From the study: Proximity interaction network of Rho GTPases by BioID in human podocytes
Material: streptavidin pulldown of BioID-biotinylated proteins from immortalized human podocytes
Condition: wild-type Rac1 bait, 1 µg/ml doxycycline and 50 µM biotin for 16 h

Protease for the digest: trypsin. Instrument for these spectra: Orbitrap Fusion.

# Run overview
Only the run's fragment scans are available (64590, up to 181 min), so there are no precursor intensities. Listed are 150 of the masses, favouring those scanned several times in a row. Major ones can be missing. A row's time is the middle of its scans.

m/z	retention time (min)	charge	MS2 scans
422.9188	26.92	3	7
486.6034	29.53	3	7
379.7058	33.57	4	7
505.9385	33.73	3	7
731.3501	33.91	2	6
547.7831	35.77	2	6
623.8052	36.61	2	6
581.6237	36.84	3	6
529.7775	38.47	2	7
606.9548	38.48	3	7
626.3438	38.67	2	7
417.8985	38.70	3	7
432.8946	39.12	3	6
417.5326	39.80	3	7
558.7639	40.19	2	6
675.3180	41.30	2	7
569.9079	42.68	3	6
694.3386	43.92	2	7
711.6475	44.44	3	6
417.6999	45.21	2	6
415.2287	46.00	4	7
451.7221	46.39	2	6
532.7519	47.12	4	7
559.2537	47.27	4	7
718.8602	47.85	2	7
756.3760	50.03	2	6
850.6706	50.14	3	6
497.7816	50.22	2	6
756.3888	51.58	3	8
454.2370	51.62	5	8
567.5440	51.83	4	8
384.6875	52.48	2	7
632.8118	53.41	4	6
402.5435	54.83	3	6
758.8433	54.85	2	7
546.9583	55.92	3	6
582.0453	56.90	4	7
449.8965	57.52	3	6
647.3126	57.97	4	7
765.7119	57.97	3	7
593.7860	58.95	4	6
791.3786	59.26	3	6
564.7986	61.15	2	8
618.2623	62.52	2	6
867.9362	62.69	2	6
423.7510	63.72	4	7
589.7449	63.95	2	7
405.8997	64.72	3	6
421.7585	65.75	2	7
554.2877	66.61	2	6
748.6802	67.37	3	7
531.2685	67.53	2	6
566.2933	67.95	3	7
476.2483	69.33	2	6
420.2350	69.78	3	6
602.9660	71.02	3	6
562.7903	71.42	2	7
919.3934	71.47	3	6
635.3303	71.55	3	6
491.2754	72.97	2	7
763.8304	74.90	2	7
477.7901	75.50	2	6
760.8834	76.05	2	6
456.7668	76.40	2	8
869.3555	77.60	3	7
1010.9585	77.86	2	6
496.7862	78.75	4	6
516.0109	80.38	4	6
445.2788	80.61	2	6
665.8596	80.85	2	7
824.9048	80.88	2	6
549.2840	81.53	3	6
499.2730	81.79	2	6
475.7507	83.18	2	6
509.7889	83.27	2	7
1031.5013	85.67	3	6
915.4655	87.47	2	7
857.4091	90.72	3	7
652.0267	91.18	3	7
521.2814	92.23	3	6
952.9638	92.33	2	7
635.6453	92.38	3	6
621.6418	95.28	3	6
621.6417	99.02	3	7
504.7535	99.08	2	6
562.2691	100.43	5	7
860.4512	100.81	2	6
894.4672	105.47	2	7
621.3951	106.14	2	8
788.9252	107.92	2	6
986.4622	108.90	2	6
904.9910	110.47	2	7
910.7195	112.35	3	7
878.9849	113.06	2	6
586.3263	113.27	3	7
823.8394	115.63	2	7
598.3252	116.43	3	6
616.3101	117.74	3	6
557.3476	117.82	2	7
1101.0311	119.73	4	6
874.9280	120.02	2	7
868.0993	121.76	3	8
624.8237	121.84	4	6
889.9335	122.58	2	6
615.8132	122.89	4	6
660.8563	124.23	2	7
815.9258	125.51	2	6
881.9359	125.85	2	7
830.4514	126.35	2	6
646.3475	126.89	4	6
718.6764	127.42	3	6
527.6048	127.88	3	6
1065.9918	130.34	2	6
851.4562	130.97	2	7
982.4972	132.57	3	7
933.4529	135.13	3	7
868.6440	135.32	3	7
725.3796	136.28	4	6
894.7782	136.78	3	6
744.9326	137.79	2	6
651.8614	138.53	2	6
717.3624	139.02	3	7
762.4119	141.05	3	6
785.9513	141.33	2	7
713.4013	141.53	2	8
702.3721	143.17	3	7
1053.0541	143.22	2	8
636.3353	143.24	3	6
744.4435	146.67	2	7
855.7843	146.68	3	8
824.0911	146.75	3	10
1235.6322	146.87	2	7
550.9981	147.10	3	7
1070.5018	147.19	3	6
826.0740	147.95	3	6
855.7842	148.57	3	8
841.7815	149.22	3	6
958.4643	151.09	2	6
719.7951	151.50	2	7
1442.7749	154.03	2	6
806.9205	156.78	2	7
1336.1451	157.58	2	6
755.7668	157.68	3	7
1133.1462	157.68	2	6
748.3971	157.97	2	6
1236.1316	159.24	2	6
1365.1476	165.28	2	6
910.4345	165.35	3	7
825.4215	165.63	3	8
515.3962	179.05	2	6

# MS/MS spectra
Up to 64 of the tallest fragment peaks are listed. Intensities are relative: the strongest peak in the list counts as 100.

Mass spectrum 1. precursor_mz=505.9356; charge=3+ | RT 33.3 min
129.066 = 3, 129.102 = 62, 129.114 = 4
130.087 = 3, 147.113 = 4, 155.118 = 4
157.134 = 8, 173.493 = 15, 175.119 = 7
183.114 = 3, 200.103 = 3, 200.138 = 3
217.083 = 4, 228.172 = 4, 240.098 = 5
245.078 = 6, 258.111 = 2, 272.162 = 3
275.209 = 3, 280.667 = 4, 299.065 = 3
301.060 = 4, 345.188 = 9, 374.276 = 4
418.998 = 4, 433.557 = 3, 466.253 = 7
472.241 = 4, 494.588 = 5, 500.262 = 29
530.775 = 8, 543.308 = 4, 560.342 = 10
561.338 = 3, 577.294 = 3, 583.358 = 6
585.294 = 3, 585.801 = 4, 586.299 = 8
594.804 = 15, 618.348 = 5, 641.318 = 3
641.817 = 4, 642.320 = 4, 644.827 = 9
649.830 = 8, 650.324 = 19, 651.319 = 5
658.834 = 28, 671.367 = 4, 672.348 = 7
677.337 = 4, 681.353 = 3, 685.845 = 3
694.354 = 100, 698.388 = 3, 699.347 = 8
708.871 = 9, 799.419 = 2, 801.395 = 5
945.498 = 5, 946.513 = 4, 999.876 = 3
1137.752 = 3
Annotated peaks: Imm-R at 129.114 | y1 at 175.119 | b2-NH3 at 183.114 | AQ internal at 200.103 | b2 at 200.138 | QE-H2O internal at 240.098 | QE internal at 258.111 | y4++ at 280.667 | y5++ at 345.188 | y7++ at 466.253 | precursor-NH3+++ at 500.262 | y8++ at 530.775 | y4-NH3 at 543.308 | b5 at 585.294 | y9-H2O++ at 585.801 | y9-NH3++ at 586.299 | y9++ at 594.804 | y10-H2O++ at 649.830 | y10-NH3++ at 650.324 | y10++ at 658.834 | y5-H2O at 671.367 | y5-NH3 at 672.348 | b6-NH3 at 681.353 | y11-NH3++ at 685.845 | y11++ at 694.354 | b6 at 698.388 | y6-NH3 at 801.395
Matches:
#1 KAQQELEEQTRR | high, 99%

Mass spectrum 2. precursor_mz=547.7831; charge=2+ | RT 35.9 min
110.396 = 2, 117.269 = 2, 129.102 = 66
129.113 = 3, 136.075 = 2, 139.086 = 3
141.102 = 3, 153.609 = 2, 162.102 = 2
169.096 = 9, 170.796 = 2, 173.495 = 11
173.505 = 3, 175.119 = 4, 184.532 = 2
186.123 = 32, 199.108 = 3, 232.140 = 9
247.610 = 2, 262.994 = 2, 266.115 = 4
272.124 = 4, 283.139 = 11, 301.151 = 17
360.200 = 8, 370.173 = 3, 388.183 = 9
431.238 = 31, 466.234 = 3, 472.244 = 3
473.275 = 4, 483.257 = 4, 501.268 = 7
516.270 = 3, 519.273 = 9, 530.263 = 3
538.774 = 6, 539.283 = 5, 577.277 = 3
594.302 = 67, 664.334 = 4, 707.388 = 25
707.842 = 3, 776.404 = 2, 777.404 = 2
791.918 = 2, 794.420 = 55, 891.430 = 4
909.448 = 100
Annotated peaks: Imm-R at 129.113 | Imm-Y at 136.075 | b2-NH3 at 169.096 | y1 at 175.119 | b2 at 186.123 | y2 at 232.140 | b3-H2O at 283.139 | b3 at 301.151 | y3 at 360.200 | b4-H2O at 370.173 | b4 at 388.183 | y4 at 431.238 | a5 at 473.275 | b5-H2O at 483.257 | b5 at 501.268 | y9++ at 519.273 | precursor-H2O++ at 538.774 | y5-NH3 at 577.277 | y5 at 594.302 | b6 at 664.334 | y6 at 707.388 | y7-H2O at 776.404 | y7 at 794.420 | y8-H2O at 891.430 | y8 at 909.448
Matches:
#1 GKDSLYAQGR | high, 99%

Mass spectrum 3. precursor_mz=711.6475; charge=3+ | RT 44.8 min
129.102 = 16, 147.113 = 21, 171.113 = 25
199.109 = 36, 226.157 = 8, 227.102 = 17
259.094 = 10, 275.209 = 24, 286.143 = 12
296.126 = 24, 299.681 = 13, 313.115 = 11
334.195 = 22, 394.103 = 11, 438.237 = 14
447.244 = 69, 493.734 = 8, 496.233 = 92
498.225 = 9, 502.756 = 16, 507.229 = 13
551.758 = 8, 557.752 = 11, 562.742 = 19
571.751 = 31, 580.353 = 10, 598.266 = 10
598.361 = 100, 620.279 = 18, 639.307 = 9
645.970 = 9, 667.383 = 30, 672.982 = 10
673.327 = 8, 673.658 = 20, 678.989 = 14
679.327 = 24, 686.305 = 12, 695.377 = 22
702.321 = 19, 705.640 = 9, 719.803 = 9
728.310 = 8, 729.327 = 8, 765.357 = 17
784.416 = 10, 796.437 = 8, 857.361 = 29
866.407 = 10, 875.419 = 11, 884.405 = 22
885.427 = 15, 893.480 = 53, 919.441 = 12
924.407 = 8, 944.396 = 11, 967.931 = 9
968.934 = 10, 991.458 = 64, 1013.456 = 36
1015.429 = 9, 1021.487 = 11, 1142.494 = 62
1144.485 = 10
Annotated peaks: y1-H2O at 129.102 | y1 at 147.113 | a2 at 171.113 | b2 at 199.109 | PK internal at 226.157 | EP internal at 227.102 | EE internal at 259.094 | y2 at 275.209 | b3 at 286.143 | y5++ at 299.681 | y6-H3PO4++ at 334.195 | PES[+79.9663] internal at 394.103 | y8-H3PO4++ at 447.244 | y8++ at 496.233 | b9-H2O++ at 498.225 | b9++ at 507.229 | b10-H2O++ at 562.742 | b10++ at 571.751 | y5-H2O at 580.353 | y5 at 598.361 | b11++ at 620.279 | y6-H3PO4 at 667.383 | precursor-H3PO4+++ at 678.989 | precursor-H3PO4+++ iso1 at 679.327 | y6 at 765.357 | b8-H2O at 866.407 | y15-H3PO4++ at 875.419 | b8 at 884.405 | y8-H3PO4 at 893.480 | y15++ at 924.407 | y16++ at 967.931 | y8 at 991.458 | b9 at 1013.456 | b10 at 1142.494
Matches:
#1 TPSPKEEDEEPES[+79.9663]PPEKK | high, 99%

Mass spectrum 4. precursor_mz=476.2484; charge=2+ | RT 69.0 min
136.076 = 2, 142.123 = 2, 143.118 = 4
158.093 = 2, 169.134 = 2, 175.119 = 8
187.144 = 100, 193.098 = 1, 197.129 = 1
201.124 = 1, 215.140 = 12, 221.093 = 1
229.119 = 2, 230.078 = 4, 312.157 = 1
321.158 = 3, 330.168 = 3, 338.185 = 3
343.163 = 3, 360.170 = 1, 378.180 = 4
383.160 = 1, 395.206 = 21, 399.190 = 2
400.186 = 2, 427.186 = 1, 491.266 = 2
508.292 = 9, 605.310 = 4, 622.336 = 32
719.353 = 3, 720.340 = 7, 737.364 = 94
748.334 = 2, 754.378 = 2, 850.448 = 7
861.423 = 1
Annotated peaks: Imm-Y at 136.076 | y1-NH3 at 158.093 | y1 at 175.119 | a2 at 187.144 | GY-CO internal at 193.098 | b2-H2O at 197.129 | LD-CO internal at 201.124 | b2 at 215.140 | GY internal at 221.093 | LD internal at 229.119 | DN internal at 230.078 | b3-H2O at 312.157 | y2-NH3 at 321.158 | b3 at 330.168 | y2 at 338.185 | LDN internal at 343.163 | y3-NH3 at 378.180 | y3 at 395.206 | DNLG internal at 400.186 | b4-NH3 at 427.186 | y4-NH3 at 491.266 | y4 at 508.292 | y5-NH3 at 605.310 | y5 at 622.336 | y6-H2O at 719.353 | y6-NH3 at 720.340 | y6 at 737.364 | y7 at 850.448
Matches:
#1 TLDNLGYR | high, 99%

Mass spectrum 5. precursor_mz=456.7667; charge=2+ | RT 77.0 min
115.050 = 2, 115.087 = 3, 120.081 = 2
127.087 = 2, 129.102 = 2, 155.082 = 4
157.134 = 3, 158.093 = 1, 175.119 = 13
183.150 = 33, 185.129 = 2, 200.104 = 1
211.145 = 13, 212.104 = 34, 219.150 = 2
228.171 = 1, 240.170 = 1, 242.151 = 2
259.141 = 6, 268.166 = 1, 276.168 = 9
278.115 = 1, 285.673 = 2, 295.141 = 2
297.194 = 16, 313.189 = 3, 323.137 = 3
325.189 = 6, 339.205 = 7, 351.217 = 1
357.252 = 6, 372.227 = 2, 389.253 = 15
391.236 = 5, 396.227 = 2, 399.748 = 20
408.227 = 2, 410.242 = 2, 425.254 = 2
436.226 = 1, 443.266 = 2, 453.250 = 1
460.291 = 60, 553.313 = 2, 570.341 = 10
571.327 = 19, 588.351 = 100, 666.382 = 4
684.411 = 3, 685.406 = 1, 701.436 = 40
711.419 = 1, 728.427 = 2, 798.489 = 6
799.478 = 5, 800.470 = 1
Annotated peaks: b2 at 115.050 | GP-CO internal at 127.087 | GP internal at 155.082 | AL-CO internal at 157.134 | y1-NH3 at 158.093 | y1 at 175.119 | PL-CO internal at 183.150 | AL internal at 185.129 | QA internal at 200.104 | PL internal at 211.145 | b3 at 212.104 | LQ internal at 242.151 | y2-NH3 at 259.141 | GPL internal at 268.166 | y2 at 276.168 | y5-H2O++ at 285.673 | a4 at 297.194 | LQA internal at 313.189 | b4 at 325.189 | PLQ internal at 339.205 | y6++ at 351.217 | y3-NH3 at 372.227 | y3 at 389.253 | y7-NH3++ at 391.236 | GPLQ internal at 396.227 | y7++ at 399.748 | PLQA internal at 410.242 | a5 at 425.254 | b5-NH3 at 436.226 | y4-NH3 at 443.266 | b5 at 453.250 | y4 at 460.291 | y5-H2O at 570.341 | y5-NH3 at 571.327 | y5 at 588.351 | y6-NH3 at 684.411 | y6 at 701.436 | y7 at 798.489
Matches:
#1 GGPLQALTR | high, 99%

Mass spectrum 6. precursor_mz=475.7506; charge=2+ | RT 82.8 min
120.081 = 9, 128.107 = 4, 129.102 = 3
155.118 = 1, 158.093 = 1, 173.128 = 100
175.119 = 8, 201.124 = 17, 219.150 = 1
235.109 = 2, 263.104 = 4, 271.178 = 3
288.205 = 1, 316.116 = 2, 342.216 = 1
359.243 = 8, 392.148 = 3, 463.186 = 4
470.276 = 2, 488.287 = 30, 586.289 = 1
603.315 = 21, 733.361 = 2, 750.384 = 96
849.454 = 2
Annotated peaks: Imm-F at 120.081 | y1-NH3 at 158.093 | a2 at 173.128 | y1 at 175.119 | b2 at 201.124 | FD-CO internal at 235.109 | FD internal at 263.104 | y2-NH3 at 271.178 | y2 at 288.205 | DEA internal at 316.116 | y3-NH3 at 342.216 | y3 at 359.243 | FDE internal at 392.148 | FDEA internal at 463.186 | y4-H2O at 470.276 | y4 at 488.287 | y5-NH3 at 586.289 | y5 at 603.315 | y6-NH3 at 733.361 | y6 at 750.384 | y7 at 849.454
Matches:
#1 TVFDEAIR | high, 99%

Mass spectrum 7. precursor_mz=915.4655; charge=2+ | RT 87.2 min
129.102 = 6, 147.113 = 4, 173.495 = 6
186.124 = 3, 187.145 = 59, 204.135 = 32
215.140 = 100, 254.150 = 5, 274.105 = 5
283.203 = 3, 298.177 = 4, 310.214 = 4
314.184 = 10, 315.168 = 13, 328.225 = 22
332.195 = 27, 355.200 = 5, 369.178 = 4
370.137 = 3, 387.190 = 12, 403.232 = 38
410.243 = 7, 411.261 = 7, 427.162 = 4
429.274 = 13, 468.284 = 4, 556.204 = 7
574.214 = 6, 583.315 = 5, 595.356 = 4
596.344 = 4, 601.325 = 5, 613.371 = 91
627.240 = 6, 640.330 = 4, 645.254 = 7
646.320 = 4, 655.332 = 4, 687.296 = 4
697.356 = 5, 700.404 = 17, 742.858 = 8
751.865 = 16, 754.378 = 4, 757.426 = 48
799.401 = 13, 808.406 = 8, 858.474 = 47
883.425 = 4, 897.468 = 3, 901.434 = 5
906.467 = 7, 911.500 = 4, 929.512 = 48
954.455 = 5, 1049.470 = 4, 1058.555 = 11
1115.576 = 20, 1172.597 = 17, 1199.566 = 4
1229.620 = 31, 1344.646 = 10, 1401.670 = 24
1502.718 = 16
Annotated peaks: y1-H2O at 129.102 | y1 at 147.113 | y2-H2O at 186.124 | a2 at 187.145 | y2 at 204.135 | b2 at 215.140 | TGD internal at 274.105 | SPL internal at 298.177 | b3-H2O at 310.214 | y3-H2O at 314.184 | y3-NH3 at 315.168 | b3 at 328.225 | y3 at 332.195 | GSPL internal at 355.200 | LTGD internal at 387.190 | y4 at 403.232 | PLAQ internal at 410.243 | b4-H2O at 411.261 | b4 at 429.274 | b5-H2O at 468.284 | b6-H2O at 583.315 | y6-NH3 at 596.344 | b6 at 601.325 | y6 at 613.371 | b7-H2O at 640.330 | b8-H2O at 697.356 | y7 at 700.404 | y17-H2O++ at 742.858 | y17++ at 751.865 | b9-H2O at 754.378 | y8 at 757.426 | y18-H2O++ at 799.401 | y18++ at 808.406 | y9 at 858.474 | b10-H2O at 883.425 | b10 at 901.434 | precursor-H2O++ at 906.467 | y10-H2O at 911.500 | y10 at 929.512 | b11-H2O at 954.455 | y11 at 1058.555 | y12 at 1115.576 | y13 at 1172.597 | b14-H2O at 1199.566 | y14 at 1229.620 | y15 at 1344.646 | y16 at 1401.670 | y17 at 1502.718
Matches:
#1 TLLTGDGGGEATGSPLAQGK | high, 99%

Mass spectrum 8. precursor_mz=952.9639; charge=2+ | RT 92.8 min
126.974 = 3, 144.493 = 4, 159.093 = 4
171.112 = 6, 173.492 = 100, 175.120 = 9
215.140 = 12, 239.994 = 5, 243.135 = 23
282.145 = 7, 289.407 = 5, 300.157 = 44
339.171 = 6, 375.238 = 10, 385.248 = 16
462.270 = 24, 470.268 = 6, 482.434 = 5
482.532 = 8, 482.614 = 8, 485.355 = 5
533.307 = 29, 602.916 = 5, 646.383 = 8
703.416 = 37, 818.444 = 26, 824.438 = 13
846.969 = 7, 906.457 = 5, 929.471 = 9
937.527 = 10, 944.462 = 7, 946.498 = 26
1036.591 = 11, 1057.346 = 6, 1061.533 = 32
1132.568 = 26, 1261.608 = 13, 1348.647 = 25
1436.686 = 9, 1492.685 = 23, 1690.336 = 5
Annotated peaks: GL internal at 171.112 | y1 at 175.120 | a2 at 215.140 | b2 at 243.135 | b3-H2O at 282.145 | b3 at 300.157 | y3 at 375.238 | y4 at 462.270 | b5 at 470.268 | y5 at 533.307 | y6 at 646.383 | y7 at 703.416 | y8 at 818.444 | y9-NH3 at 929.471 | precursor-NH3++ at 944.462 | y9 at 946.498 | y10 at 1061.533 | y11 at 1132.568 | y12 at 1261.608 | y13 at 1348.647 | y15 at 1492.685
Matches:
#1 LEGLGSSEADQDGLASTVR | high, 99%

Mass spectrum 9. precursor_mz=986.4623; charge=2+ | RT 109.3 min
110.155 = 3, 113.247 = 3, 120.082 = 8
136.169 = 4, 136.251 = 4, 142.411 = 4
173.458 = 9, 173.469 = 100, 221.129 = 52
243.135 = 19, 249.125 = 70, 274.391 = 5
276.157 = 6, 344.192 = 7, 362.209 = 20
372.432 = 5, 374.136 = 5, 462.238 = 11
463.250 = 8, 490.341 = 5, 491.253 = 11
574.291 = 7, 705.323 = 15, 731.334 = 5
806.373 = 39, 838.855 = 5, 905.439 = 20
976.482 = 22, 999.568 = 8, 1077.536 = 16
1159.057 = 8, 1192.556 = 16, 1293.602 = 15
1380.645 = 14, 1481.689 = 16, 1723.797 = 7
Annotated peaks: Imm-F at 120.082 | a2 at 221.129 | LE internal at 243.135 | b2 at 249.125 | y2 at 276.157 | b3 at 362.209 | y3 at 462.238 | b4 at 491.253 | b5-H2O at 574.291 | y5 at 705.323 | y6 at 806.373 | y7 at 905.439 | y8 at 976.482 | y9 at 1077.536 | y10 at 1192.556 | y11 at 1293.602 | y12 at 1380.645 | y13 at 1481.689 | y15 at 1723.797
Matches:
#1 TFLETSTDTAVTNEWEK | high, 99%

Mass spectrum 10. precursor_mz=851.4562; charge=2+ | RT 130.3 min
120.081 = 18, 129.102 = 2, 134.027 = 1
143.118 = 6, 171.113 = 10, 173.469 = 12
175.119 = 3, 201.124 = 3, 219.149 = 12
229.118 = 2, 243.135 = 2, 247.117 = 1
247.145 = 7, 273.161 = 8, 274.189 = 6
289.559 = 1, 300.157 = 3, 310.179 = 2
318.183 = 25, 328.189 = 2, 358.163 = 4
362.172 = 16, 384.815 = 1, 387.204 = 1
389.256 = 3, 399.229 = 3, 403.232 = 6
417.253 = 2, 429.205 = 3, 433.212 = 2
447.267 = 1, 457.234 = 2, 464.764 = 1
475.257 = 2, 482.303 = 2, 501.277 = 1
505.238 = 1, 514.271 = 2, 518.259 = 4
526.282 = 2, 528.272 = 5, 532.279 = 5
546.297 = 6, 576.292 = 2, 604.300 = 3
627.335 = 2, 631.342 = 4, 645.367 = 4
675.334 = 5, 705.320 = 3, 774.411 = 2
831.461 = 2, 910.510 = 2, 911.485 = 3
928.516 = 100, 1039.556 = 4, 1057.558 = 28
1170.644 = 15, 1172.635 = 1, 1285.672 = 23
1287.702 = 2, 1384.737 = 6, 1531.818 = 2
Annotated peaks: Imm-F at 120.081 | a2 at 143.118 | b2 at 171.113 | y1 at 175.119 | TV internal at 201.124 | VF-CO internal at 219.149 | DL internal at 229.118 | LE internal at 243.135 | VF internal at 247.145 | y2 at 274.189 | b3 at 318.183 | VDL internal at 328.189 | DLE internal at 358.163 | FVD internal at 362.172 | a4 at 389.256 | y3 at 403.232 | b4 at 417.253 | VDLE internal at 457.234 | y8++ at 464.764 | FVDL internal at 475.257 | b5-H2O at 514.271 | y4 at 518.259 | b5 at 532.279 | y5 at 631.342 | b6 at 645.367 | b7 at 774.411 | y7 at 831.461 | y8-H2O at 910.510 | y8-NH3 at 911.485 | y8 at 928.516 | y9-H2O at 1039.556 | y9 at 1057.558 | y10 at 1170.644 | y11 at 1285.672 | y12 at 1384.737 | y13 at 1531.818
Matches:
#1 AVFVDLEPTVIDEVR | high, 99%

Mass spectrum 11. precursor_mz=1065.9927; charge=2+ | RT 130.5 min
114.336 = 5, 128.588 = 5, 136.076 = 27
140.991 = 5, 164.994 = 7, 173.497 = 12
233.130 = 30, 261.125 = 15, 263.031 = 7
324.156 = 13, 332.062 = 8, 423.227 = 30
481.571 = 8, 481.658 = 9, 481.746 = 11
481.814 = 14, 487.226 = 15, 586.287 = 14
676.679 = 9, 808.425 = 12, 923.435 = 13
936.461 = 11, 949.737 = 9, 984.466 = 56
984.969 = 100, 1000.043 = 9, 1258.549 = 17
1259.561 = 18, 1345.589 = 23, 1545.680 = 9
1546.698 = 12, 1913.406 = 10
Annotated peaks: Imm-Y at 136.076 | a2 at 233.130 | b2 at 261.125 | PPE internal at 324.156 | PPEV internal at 423.227 | b4 at 487.226 | b5 at 586.287 | y6 at 808.425 | y7 at 923.435 | y17++ at 984.466 | y17++ iso1 at 984.969 | y10 at 1258.549 | y10 iso1 at 1259.561 | y11 at 1345.589 | y13 at 1545.680
Matches:
#1 YPPEVSISGYDDNWYLGR | fairly high, 90%

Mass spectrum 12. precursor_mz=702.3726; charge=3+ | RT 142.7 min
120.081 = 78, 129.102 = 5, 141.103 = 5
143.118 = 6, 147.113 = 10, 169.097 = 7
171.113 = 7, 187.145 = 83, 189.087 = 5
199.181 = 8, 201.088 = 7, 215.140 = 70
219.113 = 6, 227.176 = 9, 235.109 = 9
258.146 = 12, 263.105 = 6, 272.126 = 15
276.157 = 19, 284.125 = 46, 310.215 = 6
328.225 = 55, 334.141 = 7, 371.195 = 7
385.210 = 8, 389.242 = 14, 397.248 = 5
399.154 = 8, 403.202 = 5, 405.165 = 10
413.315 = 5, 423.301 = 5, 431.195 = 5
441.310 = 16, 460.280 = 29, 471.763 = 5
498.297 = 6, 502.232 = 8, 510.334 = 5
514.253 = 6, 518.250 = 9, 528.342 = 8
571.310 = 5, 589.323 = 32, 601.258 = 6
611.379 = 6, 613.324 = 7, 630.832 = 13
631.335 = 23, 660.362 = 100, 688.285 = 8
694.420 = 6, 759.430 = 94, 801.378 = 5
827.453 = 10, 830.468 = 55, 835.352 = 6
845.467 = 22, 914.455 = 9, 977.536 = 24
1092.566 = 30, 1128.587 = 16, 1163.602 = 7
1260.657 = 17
Annotated peaks: Imm-F at 120.081 | y1-H2O at 129.102 | PA-CO internal at 141.103 | AV-CO internal at 143.118 | y1 at 147.113 | PA internal at 169.097 | AV internal at 171.113 | a2 at 187.145 | ST internal at 189.087 | IL-CO internal at 199.181 | AE internal at 201.088 | b2 at 215.140 | FA internal at 219.113 | IL internal at 227.176 | DF-CO internal at 235.109 | y2-H2O at 258.146 | DF internal at 263.105 | AEA internal at 272.126 | y2 at 276.157 | DPA internal at 284.125 | b3-H2O at 310.215 | b3 at 328.225 | ADF internal at 334.141 | AVAE internal at 371.195 | AEAL internal at 385.210 | y3 at 389.242 | DPAD internal at 399.154 | STTD internal at 405.165 | a4 at 413.315 | b4-H2O at 423.301 | PADF internal at 431.195 | b4 at 441.310 | y4 at 460.280 | PADFA internal at 502.232 | b5-H2O at 510.334 | b5 at 528.342 | y5-H2O at 571.310 | y5 at 589.323 | b6-H2O at 611.379 | y12++ at 630.832 | y6 at 660.362 | y7 at 759.430 | b8-H2O at 827.453 | y8 at 830.468 | b8 at 845.467 | y9 at 977.536 | y10 at 1092.566 | b11 at 1128.587 | y11 at 1163.602 | y12 at 1260.657
Matches:
#1 TILLSTTDPADFAVAEALEK | high, 99%

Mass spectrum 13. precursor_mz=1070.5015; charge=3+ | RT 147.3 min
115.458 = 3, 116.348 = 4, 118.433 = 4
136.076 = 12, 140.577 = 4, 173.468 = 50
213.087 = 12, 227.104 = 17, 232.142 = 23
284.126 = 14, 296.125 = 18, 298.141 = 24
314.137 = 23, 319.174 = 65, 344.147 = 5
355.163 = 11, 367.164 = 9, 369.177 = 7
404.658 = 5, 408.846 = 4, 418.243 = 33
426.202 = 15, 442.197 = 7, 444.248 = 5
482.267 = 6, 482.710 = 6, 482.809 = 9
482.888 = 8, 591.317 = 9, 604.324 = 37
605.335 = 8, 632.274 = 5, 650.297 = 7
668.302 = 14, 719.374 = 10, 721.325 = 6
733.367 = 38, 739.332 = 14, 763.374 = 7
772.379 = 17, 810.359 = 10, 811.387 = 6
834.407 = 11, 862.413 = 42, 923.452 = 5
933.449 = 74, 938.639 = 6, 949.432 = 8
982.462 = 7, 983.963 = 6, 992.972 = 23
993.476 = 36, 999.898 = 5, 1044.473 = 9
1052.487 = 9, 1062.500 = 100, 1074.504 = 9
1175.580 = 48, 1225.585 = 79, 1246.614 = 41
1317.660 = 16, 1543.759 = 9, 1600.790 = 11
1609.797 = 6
Annotated peaks: Imm-Y at 136.076 | PD internal at 213.087 | PE internal at 227.104 | y2 at 232.142 | GPE internal at 284.126 | PEA internal at 298.141 | b3-NH3 at 314.137 | y3 at 319.174 | DDL internal at 344.147 | AGPE internal at 355.163 | PEAA internal at 369.177 | y4 at 418.243 | PDTAG internal at 442.197 | b4 at 444.248 | PEAAL internal at 482.267 | b5 at 591.317 | y5 at 604.324 | b6 at 719.374 | y6 at 733.367 | y14-H2O++ at 763.374 | y14++ at 772.379 | b7 at 834.407 | y7 at 862.413 | y8 at 933.449 | b8 at 949.432 | b18++ at 982.462 | y19-H2O++ at 983.963 | y19++ at 992.972 | y19++ iso1 at 993.476 | y9-H2O at 1044.473 | y10 at 1175.580 | b10 at 1225.585 | y11 at 1246.614 | y12 at 1317.660 | y14 at 1543.759
Matches:
#1 KSDLFQDDLYPDTAGPEAALEAEEWVSGR | high, 99%

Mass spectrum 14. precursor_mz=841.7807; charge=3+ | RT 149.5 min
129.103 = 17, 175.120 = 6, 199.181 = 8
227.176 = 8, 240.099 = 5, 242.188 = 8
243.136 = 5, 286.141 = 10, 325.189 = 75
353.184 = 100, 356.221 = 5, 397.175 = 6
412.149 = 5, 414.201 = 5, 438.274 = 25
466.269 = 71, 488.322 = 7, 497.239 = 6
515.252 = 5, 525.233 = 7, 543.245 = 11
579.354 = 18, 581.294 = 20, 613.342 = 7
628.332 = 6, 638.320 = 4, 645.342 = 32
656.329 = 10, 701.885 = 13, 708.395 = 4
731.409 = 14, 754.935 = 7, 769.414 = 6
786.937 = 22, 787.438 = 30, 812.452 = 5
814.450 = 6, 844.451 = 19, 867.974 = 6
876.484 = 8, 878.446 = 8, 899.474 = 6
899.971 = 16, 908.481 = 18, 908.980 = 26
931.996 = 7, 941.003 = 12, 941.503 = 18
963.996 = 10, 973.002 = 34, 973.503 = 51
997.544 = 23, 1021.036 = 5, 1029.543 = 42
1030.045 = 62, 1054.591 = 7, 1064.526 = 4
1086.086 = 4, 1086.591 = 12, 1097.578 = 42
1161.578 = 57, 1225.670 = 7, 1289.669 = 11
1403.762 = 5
Annotated peaks: y1 at 175.120 | LL-CO internal at 199.181 | LL internal at 227.176 | b3 at 240.099 | IK internal at 242.188 | LE internal at 243.136 | DGI internal at 286.141 | a4 at 325.189 | b4 at 353.184 | LLE internal at 356.221 | QDGI internal at 414.201 | a5 at 438.274 | b5 at 466.269 | y4 at 488.322 | b6 at 579.354 | y10++ at 581.294 | y11-CH4SO++ at 613.342 | y11++ at 645.342 | y12++ at 701.885 | b7 at 708.395 | y7 at 731.409 | y14-CH4SO++ at 754.935 | y14++ at 786.937 | y14++ iso1 at 787.438 | y15-CH4SO++ at 812.452 | b15-H2O++ at 814.450 | y15++ at 844.451 | y16-CH4SO++ at 876.484 | y8 at 878.446 | y16-H2O++ at 899.474 | y16-NH3++ at 899.971 | y16++ at 908.481 | y16++ iso1 at 908.980 | y17-CH4SO++ at 941.003 | y17-CH4SO++ iso1 at 941.503 | y17-H2O++ at 963.996 | y17++ at 973.002 | y17++ iso1 at 973.503 | y18-CH4SO++ at 997.544 | y18-NH3++ at 1021.036 | y18++ at 1029.543 | y18++ iso1 at 1030.045 | y9 at 1064.526 | y19++ at 1086.086 | y10-CH4SO at 1097.578 | y10 at 1161.578 | y11-CH4SO at 1225.670 | y11 at 1289.669
Matches:
#1 [-17.0265]-QGALLLEQDGIIKPWM[+15.9949]GGEISLR | high, 99%

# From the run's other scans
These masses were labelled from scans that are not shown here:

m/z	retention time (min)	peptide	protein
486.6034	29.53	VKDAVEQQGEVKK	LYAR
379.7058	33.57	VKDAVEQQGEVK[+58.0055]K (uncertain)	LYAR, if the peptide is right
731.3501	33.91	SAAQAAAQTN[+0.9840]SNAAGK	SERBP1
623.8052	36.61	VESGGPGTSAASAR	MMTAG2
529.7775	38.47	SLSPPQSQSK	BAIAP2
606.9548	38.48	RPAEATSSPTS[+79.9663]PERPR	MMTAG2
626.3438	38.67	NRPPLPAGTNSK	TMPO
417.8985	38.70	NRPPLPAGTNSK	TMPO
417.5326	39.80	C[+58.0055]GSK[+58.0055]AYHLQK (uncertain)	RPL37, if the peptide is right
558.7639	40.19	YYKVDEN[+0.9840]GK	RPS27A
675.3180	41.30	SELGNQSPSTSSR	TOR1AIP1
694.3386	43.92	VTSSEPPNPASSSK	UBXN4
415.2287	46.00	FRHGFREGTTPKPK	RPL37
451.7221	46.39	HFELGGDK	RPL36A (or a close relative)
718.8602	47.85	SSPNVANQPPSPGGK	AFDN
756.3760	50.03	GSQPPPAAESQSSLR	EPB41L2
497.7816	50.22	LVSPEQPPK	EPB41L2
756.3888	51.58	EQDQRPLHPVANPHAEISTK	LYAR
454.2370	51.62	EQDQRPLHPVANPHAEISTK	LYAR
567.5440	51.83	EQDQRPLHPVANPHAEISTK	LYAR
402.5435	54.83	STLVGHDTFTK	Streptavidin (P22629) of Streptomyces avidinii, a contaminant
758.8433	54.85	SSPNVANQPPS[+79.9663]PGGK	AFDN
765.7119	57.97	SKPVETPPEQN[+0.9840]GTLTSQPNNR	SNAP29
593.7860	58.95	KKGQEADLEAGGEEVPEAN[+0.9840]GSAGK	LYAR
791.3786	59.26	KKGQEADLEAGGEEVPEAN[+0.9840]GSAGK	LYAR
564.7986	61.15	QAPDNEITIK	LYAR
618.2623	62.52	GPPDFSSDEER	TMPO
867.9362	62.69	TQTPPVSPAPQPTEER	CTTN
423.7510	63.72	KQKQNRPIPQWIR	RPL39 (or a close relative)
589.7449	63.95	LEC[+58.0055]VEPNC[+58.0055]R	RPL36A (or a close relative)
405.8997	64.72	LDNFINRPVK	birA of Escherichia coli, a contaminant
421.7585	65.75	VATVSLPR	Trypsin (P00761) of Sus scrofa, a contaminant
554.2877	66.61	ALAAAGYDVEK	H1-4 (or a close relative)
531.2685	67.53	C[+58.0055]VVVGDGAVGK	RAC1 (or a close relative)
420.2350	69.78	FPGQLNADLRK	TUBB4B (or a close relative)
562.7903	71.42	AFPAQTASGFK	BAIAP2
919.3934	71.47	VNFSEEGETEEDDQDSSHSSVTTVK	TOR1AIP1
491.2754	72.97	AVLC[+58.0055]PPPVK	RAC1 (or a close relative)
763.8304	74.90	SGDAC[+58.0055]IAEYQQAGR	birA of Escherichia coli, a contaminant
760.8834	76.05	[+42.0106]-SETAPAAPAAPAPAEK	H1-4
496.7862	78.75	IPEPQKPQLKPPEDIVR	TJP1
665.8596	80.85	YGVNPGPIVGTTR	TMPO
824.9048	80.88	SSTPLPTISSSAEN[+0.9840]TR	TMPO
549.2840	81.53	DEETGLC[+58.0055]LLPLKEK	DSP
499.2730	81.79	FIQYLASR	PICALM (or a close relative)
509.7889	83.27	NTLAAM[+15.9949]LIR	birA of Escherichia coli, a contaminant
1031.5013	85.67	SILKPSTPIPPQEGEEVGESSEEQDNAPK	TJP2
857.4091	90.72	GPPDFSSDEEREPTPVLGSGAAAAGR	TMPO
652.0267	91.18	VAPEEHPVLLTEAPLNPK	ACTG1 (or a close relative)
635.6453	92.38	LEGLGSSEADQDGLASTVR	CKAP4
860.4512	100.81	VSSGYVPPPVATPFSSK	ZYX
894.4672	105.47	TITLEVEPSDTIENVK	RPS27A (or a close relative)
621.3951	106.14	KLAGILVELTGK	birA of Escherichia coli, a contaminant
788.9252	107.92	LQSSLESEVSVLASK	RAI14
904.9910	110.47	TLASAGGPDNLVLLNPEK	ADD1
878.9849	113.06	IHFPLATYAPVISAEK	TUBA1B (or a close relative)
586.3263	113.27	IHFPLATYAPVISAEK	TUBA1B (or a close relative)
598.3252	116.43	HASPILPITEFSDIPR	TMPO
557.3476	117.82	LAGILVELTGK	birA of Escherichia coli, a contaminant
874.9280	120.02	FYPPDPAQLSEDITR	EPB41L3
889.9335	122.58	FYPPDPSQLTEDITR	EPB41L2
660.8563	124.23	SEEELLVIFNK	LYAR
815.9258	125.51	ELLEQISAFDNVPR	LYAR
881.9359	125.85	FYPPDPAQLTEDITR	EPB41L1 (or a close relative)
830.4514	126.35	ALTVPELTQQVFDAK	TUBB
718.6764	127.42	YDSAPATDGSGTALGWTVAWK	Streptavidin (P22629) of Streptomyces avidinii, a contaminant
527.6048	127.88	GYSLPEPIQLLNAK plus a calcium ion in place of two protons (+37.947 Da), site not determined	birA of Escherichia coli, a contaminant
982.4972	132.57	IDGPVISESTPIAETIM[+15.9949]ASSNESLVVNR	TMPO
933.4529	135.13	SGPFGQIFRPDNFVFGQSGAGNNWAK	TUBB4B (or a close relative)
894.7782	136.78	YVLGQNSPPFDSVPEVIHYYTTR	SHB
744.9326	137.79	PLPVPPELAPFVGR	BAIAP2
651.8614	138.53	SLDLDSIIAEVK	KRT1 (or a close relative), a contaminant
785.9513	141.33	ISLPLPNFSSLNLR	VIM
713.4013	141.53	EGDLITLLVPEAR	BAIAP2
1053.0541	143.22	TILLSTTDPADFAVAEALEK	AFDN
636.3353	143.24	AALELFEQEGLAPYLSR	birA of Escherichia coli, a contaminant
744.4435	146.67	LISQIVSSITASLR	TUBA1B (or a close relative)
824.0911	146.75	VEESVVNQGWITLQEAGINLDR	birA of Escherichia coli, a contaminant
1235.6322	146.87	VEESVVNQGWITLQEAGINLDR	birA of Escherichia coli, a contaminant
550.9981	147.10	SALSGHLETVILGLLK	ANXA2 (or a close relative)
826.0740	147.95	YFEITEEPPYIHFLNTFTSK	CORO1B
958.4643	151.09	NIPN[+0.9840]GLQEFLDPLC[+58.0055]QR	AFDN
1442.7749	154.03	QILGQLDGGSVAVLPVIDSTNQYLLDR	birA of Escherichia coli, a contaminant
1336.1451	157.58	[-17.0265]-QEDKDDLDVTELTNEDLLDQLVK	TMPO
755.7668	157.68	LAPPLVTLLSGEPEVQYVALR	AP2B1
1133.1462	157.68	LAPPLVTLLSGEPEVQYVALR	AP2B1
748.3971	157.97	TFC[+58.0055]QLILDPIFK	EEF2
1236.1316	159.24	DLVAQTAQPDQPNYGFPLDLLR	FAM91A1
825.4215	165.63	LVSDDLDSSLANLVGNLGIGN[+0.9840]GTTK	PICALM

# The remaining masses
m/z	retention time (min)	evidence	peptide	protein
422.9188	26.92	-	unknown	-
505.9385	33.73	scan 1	KAQQELEEQTRR	MSN
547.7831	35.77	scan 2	GKDSLYAQGR	RPL36AL
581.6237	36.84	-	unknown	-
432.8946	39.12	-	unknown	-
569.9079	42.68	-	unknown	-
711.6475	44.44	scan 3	TPSPKEEDEEPES[+79.9663]PPEKK	NUCKS1
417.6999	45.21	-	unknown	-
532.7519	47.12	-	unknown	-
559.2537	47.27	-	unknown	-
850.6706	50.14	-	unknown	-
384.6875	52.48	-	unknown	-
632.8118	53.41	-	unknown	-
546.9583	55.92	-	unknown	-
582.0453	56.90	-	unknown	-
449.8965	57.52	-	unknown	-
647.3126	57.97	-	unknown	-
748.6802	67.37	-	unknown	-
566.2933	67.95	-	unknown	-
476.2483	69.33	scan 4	TLDNLGYR	ADD3
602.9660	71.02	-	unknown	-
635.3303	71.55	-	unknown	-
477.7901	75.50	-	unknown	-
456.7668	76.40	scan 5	GGPLQALTR	TMPO
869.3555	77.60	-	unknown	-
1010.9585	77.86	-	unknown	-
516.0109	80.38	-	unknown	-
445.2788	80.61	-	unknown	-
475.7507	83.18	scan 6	TVFDEAIR	RAC1 (or a close relative)
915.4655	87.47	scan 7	TLLTGDGGGEATGSPLAQGK	MPRIP
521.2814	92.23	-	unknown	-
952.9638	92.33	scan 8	LEGLGSSEADQDGLASTVR	CKAP4
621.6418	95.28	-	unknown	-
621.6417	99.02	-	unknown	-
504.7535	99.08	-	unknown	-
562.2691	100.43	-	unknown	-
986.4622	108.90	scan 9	TFLETSTDTAVTNEWEK	EPB41L3
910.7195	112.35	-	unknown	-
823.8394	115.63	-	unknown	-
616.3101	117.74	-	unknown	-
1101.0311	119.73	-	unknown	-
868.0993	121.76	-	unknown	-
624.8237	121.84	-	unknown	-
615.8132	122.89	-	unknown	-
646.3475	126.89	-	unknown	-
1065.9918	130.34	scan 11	YPPEVSISGYDDNWYLGR	NECTIN2
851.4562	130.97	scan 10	AVFVDLEPTVIDEVR	TUBA1B (or a close relative)
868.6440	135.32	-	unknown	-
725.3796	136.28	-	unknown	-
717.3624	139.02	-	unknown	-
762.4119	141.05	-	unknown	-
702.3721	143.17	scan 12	TILLSTTDPADFAVAEALEK	AFDN
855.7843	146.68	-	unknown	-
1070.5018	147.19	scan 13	KSDLFQDDLYPDTAGPEAALEAEEWVSGR	CORO1B
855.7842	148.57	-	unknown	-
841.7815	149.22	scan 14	[-17.0265]-QGALLLEQDGIIKPWM[+15.9949]GGEISLR	birA of Escherichia coli, a contaminant
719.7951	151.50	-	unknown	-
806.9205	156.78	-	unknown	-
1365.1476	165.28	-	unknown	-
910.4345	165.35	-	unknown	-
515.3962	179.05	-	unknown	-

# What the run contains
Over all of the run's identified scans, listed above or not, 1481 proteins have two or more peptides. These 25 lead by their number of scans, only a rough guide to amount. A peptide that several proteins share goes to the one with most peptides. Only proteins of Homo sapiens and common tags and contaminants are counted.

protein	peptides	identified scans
Bifunctional ligase/repressor BirA (birA, P06709, Escherichia coli), a common contaminant	53	509
Cell growth-regulating nucleolar protein (LYAR, Q9NX58)	79	473
Afadin (AFDN, P55196)	111	372
Lamina-associated polypeptide 2, isoforms beta/gamma (TMPO, P42167)	68	352
Filamin-A (FLNA, P21333)	122	306
Neuroblast differentiation-associated protein AHNAK (AHNAK, Q09666)	159	278
Band 4.1-like protein 3 (EPB41L3, Q9Y2J2)	77	266
Streptavidin (P22629, Streptomyces avidinii), a common contaminant	23	251
Tight junction protein 1 (TJP1, Q07157)	90	231
Talin-1 (TLN1, Q9Y490)	100	224
Myosin phosphatase Rho-interacting protein (MPRIP, Q6WCQ1)	76	220
Ankycorbin (RAI14, Q9P0K7)	68	214
Band 4.1-like protein 2 (EPB41L2, O43491)	60	180
Uveal autoantigen with coiled-coil domains and ankyrin repeats (UACA, Q9BZF9)	80	162
Ras-related C3 botulinum toxin substrate 1 (RAC1, P63000)	29	147
Keratin, type II cytoskeletal 1 (KRT1, P04264), a common contaminant	42	143
Catenin delta-1 (CTNND1, O60716)	52	140
Alpha-adducin (ADD1, P35611)	47	137
Annexin A2 (ANXA2, P07355)	40	134
Tight junction protein 2 (TJP2, Q9UDY2)	53	133
Tubulin alpha-1B chain (TUBA1B, P68363) (or a close relative)	28	127
Rho-associated protein kinase 1 (ROCK1, Q13464)	68	125
AP-3 complex subunit delta-1 (AP3D1, O14617)	44	125
BAR/IMD domain-containing adapter protein 2 (BAIAP2, Q9UQB8)	36	123
Nucleolar protein 56 (NOP56, O00567)	50	121